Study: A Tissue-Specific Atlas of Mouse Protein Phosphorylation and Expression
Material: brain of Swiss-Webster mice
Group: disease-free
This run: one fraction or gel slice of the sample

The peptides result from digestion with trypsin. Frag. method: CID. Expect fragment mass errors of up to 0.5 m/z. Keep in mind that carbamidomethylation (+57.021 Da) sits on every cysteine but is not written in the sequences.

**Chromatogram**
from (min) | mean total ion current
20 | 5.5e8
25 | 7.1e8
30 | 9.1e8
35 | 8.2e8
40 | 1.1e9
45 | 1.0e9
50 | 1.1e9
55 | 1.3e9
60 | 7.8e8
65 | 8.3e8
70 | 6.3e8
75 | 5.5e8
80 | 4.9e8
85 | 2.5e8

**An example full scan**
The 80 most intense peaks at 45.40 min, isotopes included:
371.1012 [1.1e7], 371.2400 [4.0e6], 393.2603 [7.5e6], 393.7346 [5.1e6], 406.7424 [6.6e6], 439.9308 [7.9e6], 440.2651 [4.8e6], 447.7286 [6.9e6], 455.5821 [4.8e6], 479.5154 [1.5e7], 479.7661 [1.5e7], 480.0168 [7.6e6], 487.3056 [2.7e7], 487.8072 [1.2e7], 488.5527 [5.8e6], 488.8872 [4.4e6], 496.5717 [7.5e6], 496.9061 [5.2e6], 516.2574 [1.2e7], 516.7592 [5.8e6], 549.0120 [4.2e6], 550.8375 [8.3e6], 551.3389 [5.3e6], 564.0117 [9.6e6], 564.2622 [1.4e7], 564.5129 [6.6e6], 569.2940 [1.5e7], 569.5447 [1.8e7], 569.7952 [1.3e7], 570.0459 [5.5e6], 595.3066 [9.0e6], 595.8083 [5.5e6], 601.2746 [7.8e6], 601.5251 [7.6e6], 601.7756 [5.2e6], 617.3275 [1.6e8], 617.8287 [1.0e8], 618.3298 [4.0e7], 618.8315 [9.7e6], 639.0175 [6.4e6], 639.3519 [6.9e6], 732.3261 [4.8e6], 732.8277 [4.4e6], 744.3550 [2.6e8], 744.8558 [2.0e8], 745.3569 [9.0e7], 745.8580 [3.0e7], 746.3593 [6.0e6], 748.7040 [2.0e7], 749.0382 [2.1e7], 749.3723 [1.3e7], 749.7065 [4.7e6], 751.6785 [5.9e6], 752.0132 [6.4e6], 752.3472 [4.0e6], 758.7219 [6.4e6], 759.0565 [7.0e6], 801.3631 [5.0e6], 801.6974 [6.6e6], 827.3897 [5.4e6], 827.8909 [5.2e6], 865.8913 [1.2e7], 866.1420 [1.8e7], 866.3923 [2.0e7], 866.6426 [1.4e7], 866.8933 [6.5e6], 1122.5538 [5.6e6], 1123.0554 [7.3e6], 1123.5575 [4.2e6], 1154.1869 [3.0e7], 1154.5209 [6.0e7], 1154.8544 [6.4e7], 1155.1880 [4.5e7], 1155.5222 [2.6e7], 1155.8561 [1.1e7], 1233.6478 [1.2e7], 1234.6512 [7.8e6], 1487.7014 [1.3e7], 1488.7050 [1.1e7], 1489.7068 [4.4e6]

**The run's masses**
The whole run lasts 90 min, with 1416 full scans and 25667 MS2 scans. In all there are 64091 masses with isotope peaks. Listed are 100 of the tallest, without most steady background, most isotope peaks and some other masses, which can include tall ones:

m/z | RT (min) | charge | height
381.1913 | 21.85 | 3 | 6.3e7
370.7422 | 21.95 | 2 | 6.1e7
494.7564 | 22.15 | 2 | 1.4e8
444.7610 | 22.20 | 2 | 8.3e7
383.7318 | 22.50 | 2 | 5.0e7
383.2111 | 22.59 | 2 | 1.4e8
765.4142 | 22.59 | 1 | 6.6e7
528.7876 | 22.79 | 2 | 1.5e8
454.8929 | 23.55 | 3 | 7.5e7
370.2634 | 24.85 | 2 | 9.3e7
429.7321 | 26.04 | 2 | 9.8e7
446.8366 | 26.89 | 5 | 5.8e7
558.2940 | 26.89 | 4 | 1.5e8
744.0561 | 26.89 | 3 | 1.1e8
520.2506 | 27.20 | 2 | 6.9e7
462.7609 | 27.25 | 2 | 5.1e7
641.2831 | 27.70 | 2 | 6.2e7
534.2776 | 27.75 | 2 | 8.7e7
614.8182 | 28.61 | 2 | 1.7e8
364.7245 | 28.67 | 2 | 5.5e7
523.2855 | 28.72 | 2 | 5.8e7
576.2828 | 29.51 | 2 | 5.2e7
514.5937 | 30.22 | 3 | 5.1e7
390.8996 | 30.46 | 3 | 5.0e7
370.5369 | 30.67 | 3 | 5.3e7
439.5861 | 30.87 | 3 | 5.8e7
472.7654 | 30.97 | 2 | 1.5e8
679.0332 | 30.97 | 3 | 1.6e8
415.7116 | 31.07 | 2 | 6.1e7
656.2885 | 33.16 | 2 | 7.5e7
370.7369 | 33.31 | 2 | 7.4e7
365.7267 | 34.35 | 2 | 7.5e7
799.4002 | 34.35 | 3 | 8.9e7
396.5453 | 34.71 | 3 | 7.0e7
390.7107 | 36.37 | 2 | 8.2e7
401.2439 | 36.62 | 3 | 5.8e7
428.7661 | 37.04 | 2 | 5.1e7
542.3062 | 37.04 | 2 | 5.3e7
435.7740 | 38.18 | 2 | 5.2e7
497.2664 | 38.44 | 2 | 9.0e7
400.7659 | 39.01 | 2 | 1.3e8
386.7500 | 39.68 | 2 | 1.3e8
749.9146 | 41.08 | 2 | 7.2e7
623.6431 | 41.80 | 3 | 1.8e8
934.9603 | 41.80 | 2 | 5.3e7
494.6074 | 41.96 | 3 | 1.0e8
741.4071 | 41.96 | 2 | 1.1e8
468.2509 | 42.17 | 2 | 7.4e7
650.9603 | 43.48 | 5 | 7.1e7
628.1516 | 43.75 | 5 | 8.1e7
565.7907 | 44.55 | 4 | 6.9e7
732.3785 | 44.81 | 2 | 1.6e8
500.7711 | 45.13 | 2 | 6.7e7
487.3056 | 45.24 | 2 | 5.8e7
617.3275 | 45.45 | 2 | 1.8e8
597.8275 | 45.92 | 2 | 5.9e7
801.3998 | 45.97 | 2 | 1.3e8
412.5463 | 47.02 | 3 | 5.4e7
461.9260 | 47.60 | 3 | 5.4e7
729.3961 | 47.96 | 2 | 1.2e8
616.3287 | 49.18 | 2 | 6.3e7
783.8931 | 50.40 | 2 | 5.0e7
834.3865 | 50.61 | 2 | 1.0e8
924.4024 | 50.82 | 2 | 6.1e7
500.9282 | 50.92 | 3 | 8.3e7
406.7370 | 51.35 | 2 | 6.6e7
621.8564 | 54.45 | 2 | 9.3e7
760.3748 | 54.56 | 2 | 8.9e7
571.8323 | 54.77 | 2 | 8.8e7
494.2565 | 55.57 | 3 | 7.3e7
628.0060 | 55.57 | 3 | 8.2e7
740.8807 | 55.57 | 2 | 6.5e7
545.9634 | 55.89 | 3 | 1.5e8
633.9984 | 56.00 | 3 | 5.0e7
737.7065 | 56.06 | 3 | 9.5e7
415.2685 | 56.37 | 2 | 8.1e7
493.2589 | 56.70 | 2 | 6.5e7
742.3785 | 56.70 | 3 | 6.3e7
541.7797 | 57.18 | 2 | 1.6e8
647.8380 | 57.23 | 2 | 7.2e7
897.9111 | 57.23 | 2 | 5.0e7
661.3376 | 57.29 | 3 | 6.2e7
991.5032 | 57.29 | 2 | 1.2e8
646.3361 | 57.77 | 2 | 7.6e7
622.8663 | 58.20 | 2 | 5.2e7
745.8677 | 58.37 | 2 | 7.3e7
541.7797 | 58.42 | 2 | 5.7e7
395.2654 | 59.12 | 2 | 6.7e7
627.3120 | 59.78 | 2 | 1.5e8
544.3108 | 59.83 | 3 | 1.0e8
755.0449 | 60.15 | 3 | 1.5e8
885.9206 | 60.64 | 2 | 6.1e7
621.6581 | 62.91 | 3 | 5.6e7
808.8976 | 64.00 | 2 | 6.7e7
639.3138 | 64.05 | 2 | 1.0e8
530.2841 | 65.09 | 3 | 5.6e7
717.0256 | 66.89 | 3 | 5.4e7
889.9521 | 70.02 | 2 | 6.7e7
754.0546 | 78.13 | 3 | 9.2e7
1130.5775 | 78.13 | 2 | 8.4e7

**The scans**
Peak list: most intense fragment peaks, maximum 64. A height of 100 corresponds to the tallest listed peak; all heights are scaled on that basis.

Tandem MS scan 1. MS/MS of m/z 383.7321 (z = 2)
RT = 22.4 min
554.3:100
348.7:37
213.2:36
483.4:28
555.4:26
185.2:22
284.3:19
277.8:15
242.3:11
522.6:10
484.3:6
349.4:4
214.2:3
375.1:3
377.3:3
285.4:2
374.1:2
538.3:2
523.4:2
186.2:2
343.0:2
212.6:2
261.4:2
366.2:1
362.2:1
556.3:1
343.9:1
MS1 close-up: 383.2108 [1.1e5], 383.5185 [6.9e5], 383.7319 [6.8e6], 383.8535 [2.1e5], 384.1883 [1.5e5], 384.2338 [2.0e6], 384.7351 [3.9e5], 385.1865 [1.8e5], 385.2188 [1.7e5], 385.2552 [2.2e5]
Identified fragments: 185.2 a2, 213.2 b2, 242.3 y5²⁺, 277.8 y6²⁺, 284.3 b3, 483.4 y5, 484.3 y5 iso1, 554.3 y6, 555.4 y6 iso1
Putative peptide: IVAPPGGR
Conf.: 85%
Also possible: something unlisted (prob. 15%)
Protein: Dihydropyrimidinase-related protein 1 (Crmp1, P97427) (or a close relative)

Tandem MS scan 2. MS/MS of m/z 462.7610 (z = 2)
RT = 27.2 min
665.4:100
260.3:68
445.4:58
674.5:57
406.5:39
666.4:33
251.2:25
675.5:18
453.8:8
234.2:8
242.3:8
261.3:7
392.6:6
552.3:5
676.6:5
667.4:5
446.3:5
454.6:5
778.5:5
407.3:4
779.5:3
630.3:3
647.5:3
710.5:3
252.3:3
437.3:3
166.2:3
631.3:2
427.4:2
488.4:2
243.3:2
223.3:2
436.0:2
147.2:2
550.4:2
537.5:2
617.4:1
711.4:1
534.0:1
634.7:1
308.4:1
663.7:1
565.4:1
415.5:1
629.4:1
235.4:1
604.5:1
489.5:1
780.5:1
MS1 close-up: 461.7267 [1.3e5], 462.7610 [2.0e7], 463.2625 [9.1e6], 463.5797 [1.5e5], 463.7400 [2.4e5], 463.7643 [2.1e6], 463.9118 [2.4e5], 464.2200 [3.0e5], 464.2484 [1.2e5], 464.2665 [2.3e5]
Identified fragments: 147.2 y1, 234.2 b2-NH3, 242.3 y2-H2O, 251.2 b2, 260.3 y2, 406.5 y7²⁺, 437.3 b4, 453.8 parent-H2O²⁺, 550.4 b5, 647.5 b6-H2O, 665.4 b6, 666.4 b6 iso1, 674.5 y6, 675.5 y6 iso1, 778.5 b7
Putative peptide: IHGEIDIK
Conf.: 99%
Also possible: nothing close
Protein: Synapsin-1 (Syn1, O88935)

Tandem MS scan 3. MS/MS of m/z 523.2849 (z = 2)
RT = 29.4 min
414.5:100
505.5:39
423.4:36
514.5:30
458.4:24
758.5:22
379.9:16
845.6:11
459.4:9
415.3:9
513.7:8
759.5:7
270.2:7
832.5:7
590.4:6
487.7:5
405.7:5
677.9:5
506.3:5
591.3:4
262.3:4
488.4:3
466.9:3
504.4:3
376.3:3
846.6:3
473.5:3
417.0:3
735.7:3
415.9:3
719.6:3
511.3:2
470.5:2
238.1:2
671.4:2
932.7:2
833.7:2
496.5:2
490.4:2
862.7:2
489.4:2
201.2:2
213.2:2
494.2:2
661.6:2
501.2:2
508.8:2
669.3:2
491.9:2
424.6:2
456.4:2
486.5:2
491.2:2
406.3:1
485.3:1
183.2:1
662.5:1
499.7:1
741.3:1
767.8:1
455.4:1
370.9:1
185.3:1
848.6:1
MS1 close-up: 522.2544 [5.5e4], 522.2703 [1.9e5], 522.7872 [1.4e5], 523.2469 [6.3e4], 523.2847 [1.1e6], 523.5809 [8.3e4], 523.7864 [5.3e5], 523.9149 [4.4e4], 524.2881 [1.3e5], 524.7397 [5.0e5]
Identified fragments: 262.3 y2, 270.2 b3-H2O, 376.3 y3, 379.9 y7²⁺, 414.5 y8-H2O²⁺, 423.4 y8²⁺, 466.9 y9²⁺, 489.4 y4, 514.5 parent-H2O²⁺, 590.4 y5, 758.5 y7, 759.5 y7 iso1, 845.6 y8, 846.6 y8 iso1, 932.7 y9
Putative peptide: LSSPATLNSR
Conf.: 99%
Also possible: nothing close
Protein: Trypsin (P00761, Sus scrofa), a common contaminant

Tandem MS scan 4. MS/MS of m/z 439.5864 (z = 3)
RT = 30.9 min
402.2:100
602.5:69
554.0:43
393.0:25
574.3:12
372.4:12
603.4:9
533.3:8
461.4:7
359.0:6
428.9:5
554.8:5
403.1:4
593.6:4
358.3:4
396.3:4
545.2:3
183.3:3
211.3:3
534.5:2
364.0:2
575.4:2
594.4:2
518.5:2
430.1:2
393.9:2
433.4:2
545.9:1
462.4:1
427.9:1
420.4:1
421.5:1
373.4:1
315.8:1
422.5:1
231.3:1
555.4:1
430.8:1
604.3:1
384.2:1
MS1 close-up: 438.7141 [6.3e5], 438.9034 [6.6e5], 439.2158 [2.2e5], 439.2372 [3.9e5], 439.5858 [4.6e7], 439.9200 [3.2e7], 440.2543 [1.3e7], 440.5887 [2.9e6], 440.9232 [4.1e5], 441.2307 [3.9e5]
Identified fragments: 183.3 a2, 211.3 b2, 372.4 b7²⁺, 393.0 y7²⁺, 396.3 b4, 402.2 y11³⁺, 428.9 b8²⁺, 533.3 b5, 534.5 b5 iso1, 554.0 y10²⁺, 574.3 y5, 575.4 y5 iso1, 593.6 y11-H2O²⁺, 602.5 y11²⁺
Putative peptide: LPANHPLLTGQR
Conf.: 99%
Also possible: nothing close
Protein: V-type proton ATPase catalytic subunit A (Atp6v1a, P50516)

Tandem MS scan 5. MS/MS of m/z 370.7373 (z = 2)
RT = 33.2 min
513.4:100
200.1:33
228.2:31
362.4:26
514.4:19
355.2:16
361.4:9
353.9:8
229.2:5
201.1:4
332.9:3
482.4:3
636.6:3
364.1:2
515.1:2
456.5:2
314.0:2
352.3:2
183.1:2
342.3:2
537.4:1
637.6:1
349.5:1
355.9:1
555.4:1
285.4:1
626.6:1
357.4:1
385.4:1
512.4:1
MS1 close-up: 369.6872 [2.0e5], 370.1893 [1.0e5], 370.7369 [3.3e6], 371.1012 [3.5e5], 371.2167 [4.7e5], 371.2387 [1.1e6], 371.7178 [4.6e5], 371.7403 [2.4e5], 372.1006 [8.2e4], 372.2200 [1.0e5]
Identified fragments: 200.1 a2, 228.2 b2, 361.4 parent-H2O²⁺, 364.1 b4-H2O, 513.4 y5, 514.4 y5 iso1
Putative peptide: NIGPLVK
Conf.: 80%
Also possible: something unlisted (prob. 20%)
Protein: NADH-ubiquinone oxidoreductase 75 kDa subunit, mitochondrial (Ndufs1, Q91VD9), if the peptide is right

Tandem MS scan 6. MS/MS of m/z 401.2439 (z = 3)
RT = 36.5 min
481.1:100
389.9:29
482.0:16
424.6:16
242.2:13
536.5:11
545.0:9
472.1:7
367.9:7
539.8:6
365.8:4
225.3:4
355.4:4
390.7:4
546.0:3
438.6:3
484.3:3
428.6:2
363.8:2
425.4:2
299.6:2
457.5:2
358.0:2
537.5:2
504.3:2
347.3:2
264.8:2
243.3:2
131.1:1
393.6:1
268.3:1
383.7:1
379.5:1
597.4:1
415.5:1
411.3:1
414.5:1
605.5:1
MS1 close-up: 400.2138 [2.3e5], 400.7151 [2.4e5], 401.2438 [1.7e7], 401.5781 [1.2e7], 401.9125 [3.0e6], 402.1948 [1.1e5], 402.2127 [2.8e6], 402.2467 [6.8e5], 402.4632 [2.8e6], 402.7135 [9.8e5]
Identified fragments: 225.3 b2-NH3, 242.2 b2, 355.4 b3, 367.9 y6²⁺, 424.6 y7²⁺, 428.6 b7²⁺, 481.1 y8²⁺, 484.3 y4, 545.0 y9²⁺
Putative peptide: LQILHIHTAR
Conf.: 99%
Also possible: nothing close
Protein: Vesicle-fusing ATPase (Nsf, P46460)

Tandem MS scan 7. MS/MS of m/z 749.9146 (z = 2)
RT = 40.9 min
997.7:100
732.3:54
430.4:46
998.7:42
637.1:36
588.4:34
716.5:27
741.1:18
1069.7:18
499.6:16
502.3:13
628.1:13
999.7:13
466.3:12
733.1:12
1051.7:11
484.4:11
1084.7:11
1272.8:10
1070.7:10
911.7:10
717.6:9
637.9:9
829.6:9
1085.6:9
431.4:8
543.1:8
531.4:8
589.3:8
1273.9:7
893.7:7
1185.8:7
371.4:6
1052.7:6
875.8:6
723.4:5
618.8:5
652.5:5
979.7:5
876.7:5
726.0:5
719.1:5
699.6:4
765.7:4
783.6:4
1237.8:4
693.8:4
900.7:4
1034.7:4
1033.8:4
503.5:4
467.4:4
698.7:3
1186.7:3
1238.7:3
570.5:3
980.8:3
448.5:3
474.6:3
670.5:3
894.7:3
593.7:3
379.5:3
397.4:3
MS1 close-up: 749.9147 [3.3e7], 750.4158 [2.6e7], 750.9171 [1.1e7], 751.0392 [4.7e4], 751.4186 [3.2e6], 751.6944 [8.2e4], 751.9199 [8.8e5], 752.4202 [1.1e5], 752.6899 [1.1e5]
Identified fragments: 397.4 b4-H2O, 430.4 y4, 431.4 y4 iso1, 484.4 b5-H2O, 499.6 y10²⁺, 502.3 b5, 503.5 b5 iso1, 531.4 y5, 543.1 y11²⁺, 570.5 y6-H2O, 588.4 y6, 589.3 y6 iso1, 628.1 y13-H2O²⁺, 637.1 y13²⁺, 652.5 b7-H2O, 670.5 b7, 716.5 y7, 717.6 y7 iso1, 741.1 parent-H2O²⁺, 765.7 b8-H2O, 783.6 b8, 829.6 y8, 893.7 b9-H2O, 900.7 y9, 911.7 b9, 979.7 y10-H2O, 980.8 y10-H2O iso1, 997.7 y10, 998.7 y10 iso1, 1051.7 b11-H2O, 1069.7 b11, 1070.7 b11 iso1, 1084.7 y11, 1085.6 y11 iso1, 1185.8 y12, 1186.7 y12 iso1, 1237.8 b13, 1238.7 b13 iso1, 1272.8 y13, 1273.9 y13 iso1
Putative peptide: LLSTSPALQGTPASR
Conf.: 99%
Also possible: nothing close
Protein: Neurochondrin (Ncdn, Q9Z0E0)

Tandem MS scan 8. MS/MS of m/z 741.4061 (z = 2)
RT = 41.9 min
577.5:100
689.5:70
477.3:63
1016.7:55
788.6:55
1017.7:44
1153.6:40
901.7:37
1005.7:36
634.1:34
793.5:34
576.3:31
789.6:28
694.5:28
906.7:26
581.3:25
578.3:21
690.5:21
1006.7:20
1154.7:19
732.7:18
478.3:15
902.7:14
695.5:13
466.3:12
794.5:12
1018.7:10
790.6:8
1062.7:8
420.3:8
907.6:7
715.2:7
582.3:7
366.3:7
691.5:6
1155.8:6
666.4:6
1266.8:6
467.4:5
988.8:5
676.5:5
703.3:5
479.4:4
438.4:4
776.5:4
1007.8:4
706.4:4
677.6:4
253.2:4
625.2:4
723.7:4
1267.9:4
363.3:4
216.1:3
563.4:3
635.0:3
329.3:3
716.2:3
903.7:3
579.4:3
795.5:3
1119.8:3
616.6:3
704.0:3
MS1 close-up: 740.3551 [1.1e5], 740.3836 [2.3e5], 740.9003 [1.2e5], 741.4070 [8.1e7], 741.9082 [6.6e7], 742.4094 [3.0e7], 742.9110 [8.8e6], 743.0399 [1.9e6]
Identified fragments: 216.1 b2, 329.3 b3, 363.3 y3, 420.3 y4, 438.4 a4, 466.3 b4, 467.4 b4 iso1, 477.3 y5, 478.3 y5 iso1, 563.4 b5-H2O, 576.3 y6, 577.5 y11²⁺, 581.3 b5, 582.3 b5 iso1, 634.1 y12²⁺, 666.4 a6, 676.5 b6-H2O, 689.5 y7, 690.5 y7 iso1, 694.5 b6, 695.5 b6 iso1, 732.7 parent-H2O²⁺, 776.5 b7-NH3, 788.6 y8, 789.6 y8 iso1, 793.5 b7, 794.5 b7 iso1, 901.7 y9, 902.7 y9 iso1, 906.7 b8, 907.6 b8 iso1, 1005.7 b9, 1006.7 b9 iso1, 1016.7 y10, 1017.7 y10 iso1, 1062.7 b10, 1153.6 y11, 1154.7 y11 iso1, 1266.8 y12, 1267.9 y12 iso1
Putative peptide: SQIHDIVLVGGSTR
Conf.: 99%
Also possible: nothing close
Protein: Heat shock cognate 71 kDa protein (Hspa8, P63017)

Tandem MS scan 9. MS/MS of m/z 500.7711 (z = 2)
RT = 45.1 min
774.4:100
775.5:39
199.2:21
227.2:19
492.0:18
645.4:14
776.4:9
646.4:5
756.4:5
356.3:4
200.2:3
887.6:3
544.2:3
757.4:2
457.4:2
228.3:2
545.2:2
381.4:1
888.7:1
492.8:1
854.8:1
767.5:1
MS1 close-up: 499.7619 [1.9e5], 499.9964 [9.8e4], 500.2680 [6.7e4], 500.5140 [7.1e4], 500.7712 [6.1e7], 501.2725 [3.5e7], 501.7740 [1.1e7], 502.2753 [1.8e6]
Identified fragments: 199.2 a2, 227.2 b2, 356.3 b3, 381.4 y3, 457.4 b4, 492.0 parent-H2O²⁺, 544.2 y4, 645.4 y5, 646.4 y5 iso1, 756.4 y6-H2O, 767.5 b6, 774.4 y6, 775.5 y6 iso1, 887.6 y7, 888.7 y7 iso1
Putative peptide: LIETYFSK
Conf.: 99%
Also possible: nothing close
Protein: Myelin proteolipid protein (Plp1, P60202)

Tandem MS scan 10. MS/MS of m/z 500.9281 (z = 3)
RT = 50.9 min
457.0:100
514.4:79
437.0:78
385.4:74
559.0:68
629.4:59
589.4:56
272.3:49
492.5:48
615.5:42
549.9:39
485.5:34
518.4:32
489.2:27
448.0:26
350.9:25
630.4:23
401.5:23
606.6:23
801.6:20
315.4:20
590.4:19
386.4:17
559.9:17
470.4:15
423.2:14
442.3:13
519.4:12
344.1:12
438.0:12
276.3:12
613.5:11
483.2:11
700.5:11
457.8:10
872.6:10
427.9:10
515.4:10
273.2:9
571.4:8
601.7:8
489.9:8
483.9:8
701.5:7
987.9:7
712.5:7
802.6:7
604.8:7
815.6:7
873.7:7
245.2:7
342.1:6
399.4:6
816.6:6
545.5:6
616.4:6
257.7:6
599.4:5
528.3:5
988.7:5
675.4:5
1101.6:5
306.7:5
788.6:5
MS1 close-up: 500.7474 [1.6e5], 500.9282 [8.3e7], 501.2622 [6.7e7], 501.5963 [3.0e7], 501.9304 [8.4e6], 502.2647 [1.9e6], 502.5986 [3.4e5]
Identified fragments: 257.7 y4²⁺, 272.3 y2, 276.3 b2, 315.4 y5²⁺, 344.1 b6²⁺, 350.9 y6²⁺, 385.4 y3, 386.4 y3 iso1, 399.4 y7-H2O²⁺, 401.5 b7²⁺, 427.9 b8-H2O²⁺, 437.0 b8²⁺, 448.0 y8-H2O²⁺, 457.0 y8²⁺, 485.5 b9-H2O²⁺, 492.5 y9²⁺, 514.4 y4, 515.4 y4 iso1, 518.4 b4, 519.4 b4 iso1, 549.9 b10-H2O²⁺, 559.0 b10²⁺, 571.4 b5-H2O, 589.4 b5, 590.4 b5 iso1, 606.6 b11-H2O²⁺, 613.5 y11²⁺, 615.5 b11²⁺, 629.4 y5, 630.4 y5 iso1, 700.5 y6, 801.6 b7, 802.6 b7 iso1, 815.6 y7, 872.6 b8, 873.7 b8 iso1
Putative peptide: FKLEAPDADELPR
Conf.: 99%
Also possible: nothing close
Protein: Aconitate hydratase, mitochondrial (Aco2, Q99KI0)

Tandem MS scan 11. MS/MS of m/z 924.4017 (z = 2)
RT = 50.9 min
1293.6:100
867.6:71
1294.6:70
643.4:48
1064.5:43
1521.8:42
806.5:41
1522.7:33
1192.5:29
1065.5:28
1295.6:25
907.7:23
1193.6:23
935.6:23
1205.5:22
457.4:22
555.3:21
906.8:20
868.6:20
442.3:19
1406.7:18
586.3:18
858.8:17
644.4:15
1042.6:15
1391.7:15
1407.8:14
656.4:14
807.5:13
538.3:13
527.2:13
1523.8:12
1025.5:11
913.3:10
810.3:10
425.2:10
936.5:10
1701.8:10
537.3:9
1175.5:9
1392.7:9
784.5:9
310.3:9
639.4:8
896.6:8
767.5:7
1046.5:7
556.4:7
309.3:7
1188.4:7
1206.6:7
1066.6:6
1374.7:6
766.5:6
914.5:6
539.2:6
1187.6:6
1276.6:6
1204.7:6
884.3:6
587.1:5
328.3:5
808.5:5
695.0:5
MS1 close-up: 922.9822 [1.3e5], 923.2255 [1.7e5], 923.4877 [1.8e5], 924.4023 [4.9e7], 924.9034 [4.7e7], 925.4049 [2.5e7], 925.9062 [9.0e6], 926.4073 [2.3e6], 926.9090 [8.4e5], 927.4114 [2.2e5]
Identified fragments: 309.3 b3-H2O, 310.3 y2, 425.2 b4-NH3, 442.3 b4, 457.4 y3, 527.2 a5, 537.3 b5-H2O, 538.3 b5-NH3, 539.2 b5-NH3 iso1, 555.3 b5, 556.4 b5 iso1, 586.3 y4, 639.4 b6-NH3, 643.4 y5, 644.4 y5 iso1, 656.4 b6, 695.0 y11-H2O²⁺, 766.5 b7-H2O, 767.5 b7-NH3, 784.5 b7, 806.5 y6, 807.5 y6 iso1, 867.6 y14²⁺, 896.6 b8-NH3, 935.6 y7, 936.5 y7 iso1, 1025.5 b9-NH3, 1042.6 b9, 1046.5 y8-H2O, 1064.5 y8, 1065.5 y8 iso1, 1175.5 y9-NH3, 1187.6 b10-H2O, 1188.4 b10-NH3, 1192.5 y9, 1193.6 y9 iso1, 1205.5 b10, 1206.6 b10 iso1, 1276.6 y10-NH3, 1293.6 y10, 1294.6 y10 iso1, 1374.7 b12-NH3, 1391.7 b12, 1392.7 b12 iso1, 1406.7 y11, 1407.8 y11 iso1, 1521.8 y12, 1522.7 y12 iso1, 1701.8 b14
Putative peptide: NPDDITQEEYGEFYK
Conf.: 99%
Also possible: nothing close
Protein: Heat shock protein HSP 90-beta (Hsp90ab1, P11499)

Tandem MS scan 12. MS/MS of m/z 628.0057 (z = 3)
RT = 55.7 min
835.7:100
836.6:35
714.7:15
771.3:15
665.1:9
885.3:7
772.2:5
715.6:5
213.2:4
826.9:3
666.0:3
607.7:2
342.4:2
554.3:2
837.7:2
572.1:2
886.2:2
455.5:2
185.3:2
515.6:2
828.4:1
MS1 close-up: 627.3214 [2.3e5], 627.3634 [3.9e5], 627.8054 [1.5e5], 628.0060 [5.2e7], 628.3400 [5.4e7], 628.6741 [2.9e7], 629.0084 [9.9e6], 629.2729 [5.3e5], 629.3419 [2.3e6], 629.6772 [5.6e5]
Identified fragments: 213.2 b2, 342.4 b3, 554.3 b5, 607.7 y11²⁺, 665.1 y12²⁺, 714.7 y13²⁺, 771.3 y14²⁺, 835.7 y15²⁺, 885.3 y16²⁺
Putative peptide: IVEIVDAITTTAQSHQR
Conf.: 99%
Also possible: nothing close
Protein: ATP-dependent 6-phosphofructokinase, muscle type (Pfkm, P47857)

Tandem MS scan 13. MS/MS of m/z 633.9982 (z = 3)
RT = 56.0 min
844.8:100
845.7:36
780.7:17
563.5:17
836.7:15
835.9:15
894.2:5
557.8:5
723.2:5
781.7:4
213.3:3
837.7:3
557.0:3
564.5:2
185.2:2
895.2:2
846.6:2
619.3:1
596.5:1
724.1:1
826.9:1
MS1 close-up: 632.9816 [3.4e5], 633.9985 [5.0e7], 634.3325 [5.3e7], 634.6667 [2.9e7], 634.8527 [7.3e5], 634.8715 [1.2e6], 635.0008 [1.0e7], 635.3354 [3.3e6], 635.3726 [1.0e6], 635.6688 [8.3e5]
Identified fragments: 213.3 b2, 563.5 y15³⁺, 596.5 y5, 619.3 b5, 723.2 y13²⁺, 780.7 y14²⁺, 835.9 y15-H2O²⁺ or y15-NH3²⁺, 844.8 y15²⁺, 894.2 y16²⁺
Putative peptide: LVQDYGLESEVAQHLAK
Conf.: 90%
Also possible: nothing close
Protein: Glycerol-3-phosphate dehydrogenase, mitochondrial (Gpd2, Q64521)

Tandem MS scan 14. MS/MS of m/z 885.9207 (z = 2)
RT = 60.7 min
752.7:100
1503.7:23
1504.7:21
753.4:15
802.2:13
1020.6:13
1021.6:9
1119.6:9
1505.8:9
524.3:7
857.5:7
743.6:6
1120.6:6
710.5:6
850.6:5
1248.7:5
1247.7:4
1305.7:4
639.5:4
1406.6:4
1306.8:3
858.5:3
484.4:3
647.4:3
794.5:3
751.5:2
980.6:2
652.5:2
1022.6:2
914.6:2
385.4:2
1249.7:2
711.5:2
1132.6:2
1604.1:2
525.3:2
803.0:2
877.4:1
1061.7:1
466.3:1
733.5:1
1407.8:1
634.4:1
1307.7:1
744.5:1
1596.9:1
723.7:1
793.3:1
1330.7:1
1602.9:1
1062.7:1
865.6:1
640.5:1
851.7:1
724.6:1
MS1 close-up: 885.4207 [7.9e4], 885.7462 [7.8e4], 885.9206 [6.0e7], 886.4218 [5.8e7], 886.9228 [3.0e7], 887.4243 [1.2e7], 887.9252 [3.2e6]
Identified fragments: 524.3 y4, 525.3 y4 iso1, 639.5 y5, 640.5 y5 iso1, 652.5 b7, 710.5 y6, 711.5 y6 iso1, 743.6 y13-H2O²⁺, 751.5 b8, 752.7 y13²⁺, 802.2 y14²⁺, 850.6 y15²⁺, 857.5 y7, 858.5 y7 iso1, 914.6 b9, 1020.6 y8, 1021.6 y8 iso1, 1119.6 y9, 1120.6 y9 iso1, 1247.7 b12, 1248.7 y10, 1249.7 y10 iso1, 1305.7 y11, 1406.6 y12, 1407.8 y12 iso1, 1503.7 y13, 1504.7 y13 iso1, 1596.9 b15
Putative peptide: APVPTGEVYFADSFDR
Conf.: 99%
Also possible: nothing close
Protein: Calnexin (Canx, P35564)

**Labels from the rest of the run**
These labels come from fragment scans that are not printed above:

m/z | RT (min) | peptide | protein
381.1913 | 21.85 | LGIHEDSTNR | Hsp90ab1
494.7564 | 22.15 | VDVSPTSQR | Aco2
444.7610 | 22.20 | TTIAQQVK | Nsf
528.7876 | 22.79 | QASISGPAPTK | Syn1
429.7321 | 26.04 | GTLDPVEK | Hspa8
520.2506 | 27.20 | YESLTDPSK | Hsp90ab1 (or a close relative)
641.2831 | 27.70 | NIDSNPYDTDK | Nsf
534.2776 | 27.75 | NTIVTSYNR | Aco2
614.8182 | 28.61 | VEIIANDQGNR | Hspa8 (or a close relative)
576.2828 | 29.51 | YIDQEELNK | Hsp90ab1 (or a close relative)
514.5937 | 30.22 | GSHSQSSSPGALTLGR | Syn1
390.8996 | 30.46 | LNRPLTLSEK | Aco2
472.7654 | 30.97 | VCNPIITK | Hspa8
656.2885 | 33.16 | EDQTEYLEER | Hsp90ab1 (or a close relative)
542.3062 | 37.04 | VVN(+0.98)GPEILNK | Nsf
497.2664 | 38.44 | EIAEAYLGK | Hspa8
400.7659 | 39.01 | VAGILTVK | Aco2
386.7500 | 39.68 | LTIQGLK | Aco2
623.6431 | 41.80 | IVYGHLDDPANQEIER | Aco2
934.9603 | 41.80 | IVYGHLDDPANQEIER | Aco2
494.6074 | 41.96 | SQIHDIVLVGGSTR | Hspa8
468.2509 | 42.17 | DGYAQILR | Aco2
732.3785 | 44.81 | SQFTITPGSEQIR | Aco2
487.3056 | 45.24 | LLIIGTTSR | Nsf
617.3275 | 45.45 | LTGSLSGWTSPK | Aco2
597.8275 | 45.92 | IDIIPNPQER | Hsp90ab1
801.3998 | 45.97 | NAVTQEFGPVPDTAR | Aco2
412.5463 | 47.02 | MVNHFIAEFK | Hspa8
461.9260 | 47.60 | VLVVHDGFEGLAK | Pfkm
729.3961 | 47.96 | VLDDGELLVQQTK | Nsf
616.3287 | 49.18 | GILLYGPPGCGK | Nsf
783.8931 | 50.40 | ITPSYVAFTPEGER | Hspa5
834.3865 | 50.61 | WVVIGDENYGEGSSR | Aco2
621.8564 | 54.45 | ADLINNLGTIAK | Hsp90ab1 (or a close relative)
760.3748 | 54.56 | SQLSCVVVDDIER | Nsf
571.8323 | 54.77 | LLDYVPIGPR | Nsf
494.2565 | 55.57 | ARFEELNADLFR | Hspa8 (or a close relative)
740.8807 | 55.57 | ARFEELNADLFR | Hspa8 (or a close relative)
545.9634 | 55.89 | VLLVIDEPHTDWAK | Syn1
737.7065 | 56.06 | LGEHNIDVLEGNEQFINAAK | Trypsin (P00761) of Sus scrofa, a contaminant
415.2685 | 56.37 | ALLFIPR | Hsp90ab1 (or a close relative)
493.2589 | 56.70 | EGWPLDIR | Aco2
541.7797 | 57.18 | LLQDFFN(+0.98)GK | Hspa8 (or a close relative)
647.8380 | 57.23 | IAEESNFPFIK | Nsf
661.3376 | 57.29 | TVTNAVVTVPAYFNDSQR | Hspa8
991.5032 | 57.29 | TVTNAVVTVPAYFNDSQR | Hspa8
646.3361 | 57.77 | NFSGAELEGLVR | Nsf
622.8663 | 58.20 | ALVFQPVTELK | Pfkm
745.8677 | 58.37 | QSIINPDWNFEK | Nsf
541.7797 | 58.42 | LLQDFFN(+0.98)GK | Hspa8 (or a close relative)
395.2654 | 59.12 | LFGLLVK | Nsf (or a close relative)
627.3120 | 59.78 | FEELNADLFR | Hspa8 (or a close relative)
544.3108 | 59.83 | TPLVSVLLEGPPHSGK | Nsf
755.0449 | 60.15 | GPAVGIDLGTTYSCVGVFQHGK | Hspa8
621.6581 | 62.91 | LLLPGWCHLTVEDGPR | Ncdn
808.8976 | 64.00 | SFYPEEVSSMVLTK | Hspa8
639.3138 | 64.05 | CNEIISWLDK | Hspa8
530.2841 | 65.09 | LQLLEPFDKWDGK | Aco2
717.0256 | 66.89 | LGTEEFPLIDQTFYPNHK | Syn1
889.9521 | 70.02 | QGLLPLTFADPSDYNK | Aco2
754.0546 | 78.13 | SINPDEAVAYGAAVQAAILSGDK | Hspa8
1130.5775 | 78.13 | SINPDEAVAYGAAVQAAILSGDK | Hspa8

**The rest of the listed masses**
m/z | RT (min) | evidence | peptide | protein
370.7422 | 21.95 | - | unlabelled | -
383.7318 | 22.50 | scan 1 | IVAPPGGR | Crmp1 (or a close relative)
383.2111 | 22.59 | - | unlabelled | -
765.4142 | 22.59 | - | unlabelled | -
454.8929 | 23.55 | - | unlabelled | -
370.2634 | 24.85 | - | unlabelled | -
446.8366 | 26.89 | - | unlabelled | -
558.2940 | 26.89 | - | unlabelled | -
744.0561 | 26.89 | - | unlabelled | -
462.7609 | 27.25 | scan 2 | IHGEIDIK | Syn1
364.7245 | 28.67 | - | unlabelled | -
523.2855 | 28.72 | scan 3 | LSSPATLNSR | Trypsin (P00761) of Sus scrofa, a contaminant
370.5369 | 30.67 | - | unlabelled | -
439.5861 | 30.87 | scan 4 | LPANHPLLTGQR | Atp6v1a
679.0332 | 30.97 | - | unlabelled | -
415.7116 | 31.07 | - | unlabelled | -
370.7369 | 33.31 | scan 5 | NIGPLVK (uncertain) | Ndufs1, if the peptide is right
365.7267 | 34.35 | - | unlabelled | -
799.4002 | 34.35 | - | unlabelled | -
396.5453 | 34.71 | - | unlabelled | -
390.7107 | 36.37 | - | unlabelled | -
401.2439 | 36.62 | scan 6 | LQILHIHTAR | Nsf
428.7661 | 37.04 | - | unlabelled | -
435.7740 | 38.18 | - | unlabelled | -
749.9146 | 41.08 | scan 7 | LLSTSPALQGTPASR | Ncdn
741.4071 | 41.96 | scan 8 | SQIHDIVLVGGSTR | Hspa8
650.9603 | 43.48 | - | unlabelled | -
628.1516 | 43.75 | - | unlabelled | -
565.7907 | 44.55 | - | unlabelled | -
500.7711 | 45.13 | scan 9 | LIETYFSK | Plp1
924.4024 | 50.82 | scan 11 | NPDDITQEEYGEFYK | Hsp90ab1
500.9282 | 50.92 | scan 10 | FKLEAPDADELPR | Aco2
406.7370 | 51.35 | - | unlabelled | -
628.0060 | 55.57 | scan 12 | IVEIVDAITTTAQSHQR | Pfkm
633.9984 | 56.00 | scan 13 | LVQDYGLESEVAQHLAK | Gpd2
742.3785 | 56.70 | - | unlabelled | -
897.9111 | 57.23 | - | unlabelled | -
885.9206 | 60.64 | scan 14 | APVPTGEVYFADSFDR | Canx

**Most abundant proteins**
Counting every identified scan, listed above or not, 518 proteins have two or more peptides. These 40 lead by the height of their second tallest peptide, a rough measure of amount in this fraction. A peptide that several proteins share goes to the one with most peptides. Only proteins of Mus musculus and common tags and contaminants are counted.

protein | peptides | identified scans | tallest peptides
Heat shock cognate 71 kDa protein (Hspa8, P63017) | 47 | 306 | 2.6e8 2.2e8 1.7e8
Aconitate hydratase, mitochondrial (Aco2, Q99KI0) | 46 | 217 | 1.8e8 1.8e8 1.6e8
Synapsin-1 (Syn1, O88935) | 49 | 325 | 1.5e8 1.5e8 1.3e8
Vesicle-fusing ATPase (Nsf, P46460) | 62 | 239 | 1.2e8 1.0e8 8.9e7
Heat shock protein HSP 90-beta (Hsp90ab1, P11499) | 56 | 198 | 1.2e8 9.6e7 9.3e7
Trypsin (P00761, Sus scrofa), a common contaminant | 7 | 28 | 2.4e8 9.5e7 5.8e7
Calnexin (Canx, P35564) | 30 | 74 | 7.7e7 6.1e7 4.8e7
Neurochondrin (Ncdn, Q9Z0E0) | 38 | 125 | 7.2e7 5.6e7 4.7e7
ATP-dependent 6-phosphofructokinase, muscle type (Pfkm, P47857) | 37 | 131 | 8.2e7 5.4e7 5.2e7
Endoplasmic reticulum chaperone BiP (Hspa5, P20029) | 33 | 112 | 5.2e7 5.1e7 5.0e7
Dihydropyrimidinase-related protein 1 (Crmp1, P97427) | 31 | 102 | 8.4e7 5.0e7 3.6e7
Dihydropyrimidinase-related protein 2 (Dpysl2, O08553) | 25 | 96 | 5.2e7 4.7e7 4.5e7
Myelin proteolipid protein (Plp1, P60202) | 8 | 17 | 6.7e7 4.7e7 3.4e7
Stress-70 protein, mitochondrial (Hspa9, P38647) | 32 | 130 | 4.8e7 4.5e7 4.4e7
Heat shock protein HSP 90-alpha (Hsp90aa1, P07901) | 30 | 101 | 4.8e7 4.0e7 4.0e7
Glycerol-3-phosphate dehydrogenase, mitochondrial (Gpd2, Q64521) | 43 | 119 | 5.0e7 3.8e7 3.6e7
Heat shock 70 kDa protein 12A (Hspa12a, Q8K0U4) | 37 | 83 | 4.3e7 3.7e7 3.2e7
Synaptic vesicle glycoprotein 2A (Sv2a, Q9JIS5) | 17 | 56 | 4.4e7 3.6e7 2.2e7
V-type proton ATPase catalytic subunit A (Atp6v1a, P50516) | 42 | 117 | 5.8e7 3.4e7 3.3e7
Dihydropyrimidinase-related protein 2 (Dpysl2, A0AAQ4VMY7) | 4 | 9 | 4.8e7 3.1e7 1.6e7
Synapsin-2 (Syn2, Q64332) | 25 | 85 | 4.3e7 3.0e7 2.8e7
ATP-dependent 6-phosphofructokinase, platelet type (Pfkp, Q9WUA3) | 33 | 118 | 3.6e7 2.9e7 2.5e7
Protein kinase C gamma type (Prkcg, P63318) | 40 | 111 | 3.3e7 2.9e7 2.7e7
Dynamin-1-like protein (Dnm1l, Q8K1M6) | 50 | 135 | 3.2e7 2.8e7 2.7e7
Amino acid transporter heavy chain SLC3A2 (Slc3a2, P10852) | 19 | 48 | 3.6e7 2.7e7 2.3e7
Keratin, type II cytoskeletal 1 (KRT1, P04264, Homo sapiens), a common contaminant | 30 | 55 | 3.0e7 2.6e7 2.6e7
Vacuolar protein sorting-associated protein 35 (Vps35, Q9EQH3) | 35 | 83 | 3.8e7 2.3e7 2.3e7
Trifunctional enzyme subunit alpha, mitochondrial (Hadha, Q8BMS1) | 30 | 60 | 2.5e7 2.2e7 1.8e7
Radixin (Rdx, P26043) | 23 | 48 | 2.7e7 2.1e7 1.4e7
Dihydropyrimidinase-related protein 1 (Crmp1, Q6P1J1) | 6 | 11 | 2.6e7 2.1e7 5.3e6
Long-chain-fatty-acid--CoA ligase 6 (Acsl6, Q91WC3) | 38 | 87 | 2.1e7 2.0e7 1.7e7
Myc box-dependent-interacting protein 1 (Bin1, O08539) | 26 | 71 | 1.9e7 1.9e7 1.8e7
Rabphilin-3A (Rph3a, P47708) | 30 | 69 | 3.0e7 1.9e7 1.9e7
ATP-dependent 6-phosphofructokinase, liver type (Pfkl, P12382) | 20 | 54 | 2.0e7 1.9e7 1.6e7
Long-chain-fatty-acid--CoA ligase ACSBG1 (Acsbg1, Q99PU5) | 36 | 80 | 1.9e7 1.8e7 1.5e7
Serotransferrin (Tf, Q921I1) | 39 | 87 | 2.8e7 1.7e7 1.6e7
Protein kinase C beta type (Prkcb, P68404) | 25 | 63 | 2.3e7 1.6e7 1.2e7
Sarcoplasmic/endoplasmic reticulum calcium ATPase 2 (Atp2a2, O55143) | 37 | 59 | 1.8e7 1.6e7 1.5e7
Transketolase (Tkt, P40142) | 22 | 44 | 2.1e7 1.6e7 1.5e7
Immunoglobulin superfamily member 8 (Igsf8, Q8R366) | 16 | 36 | 1.8e7 1.6e7 1.6e7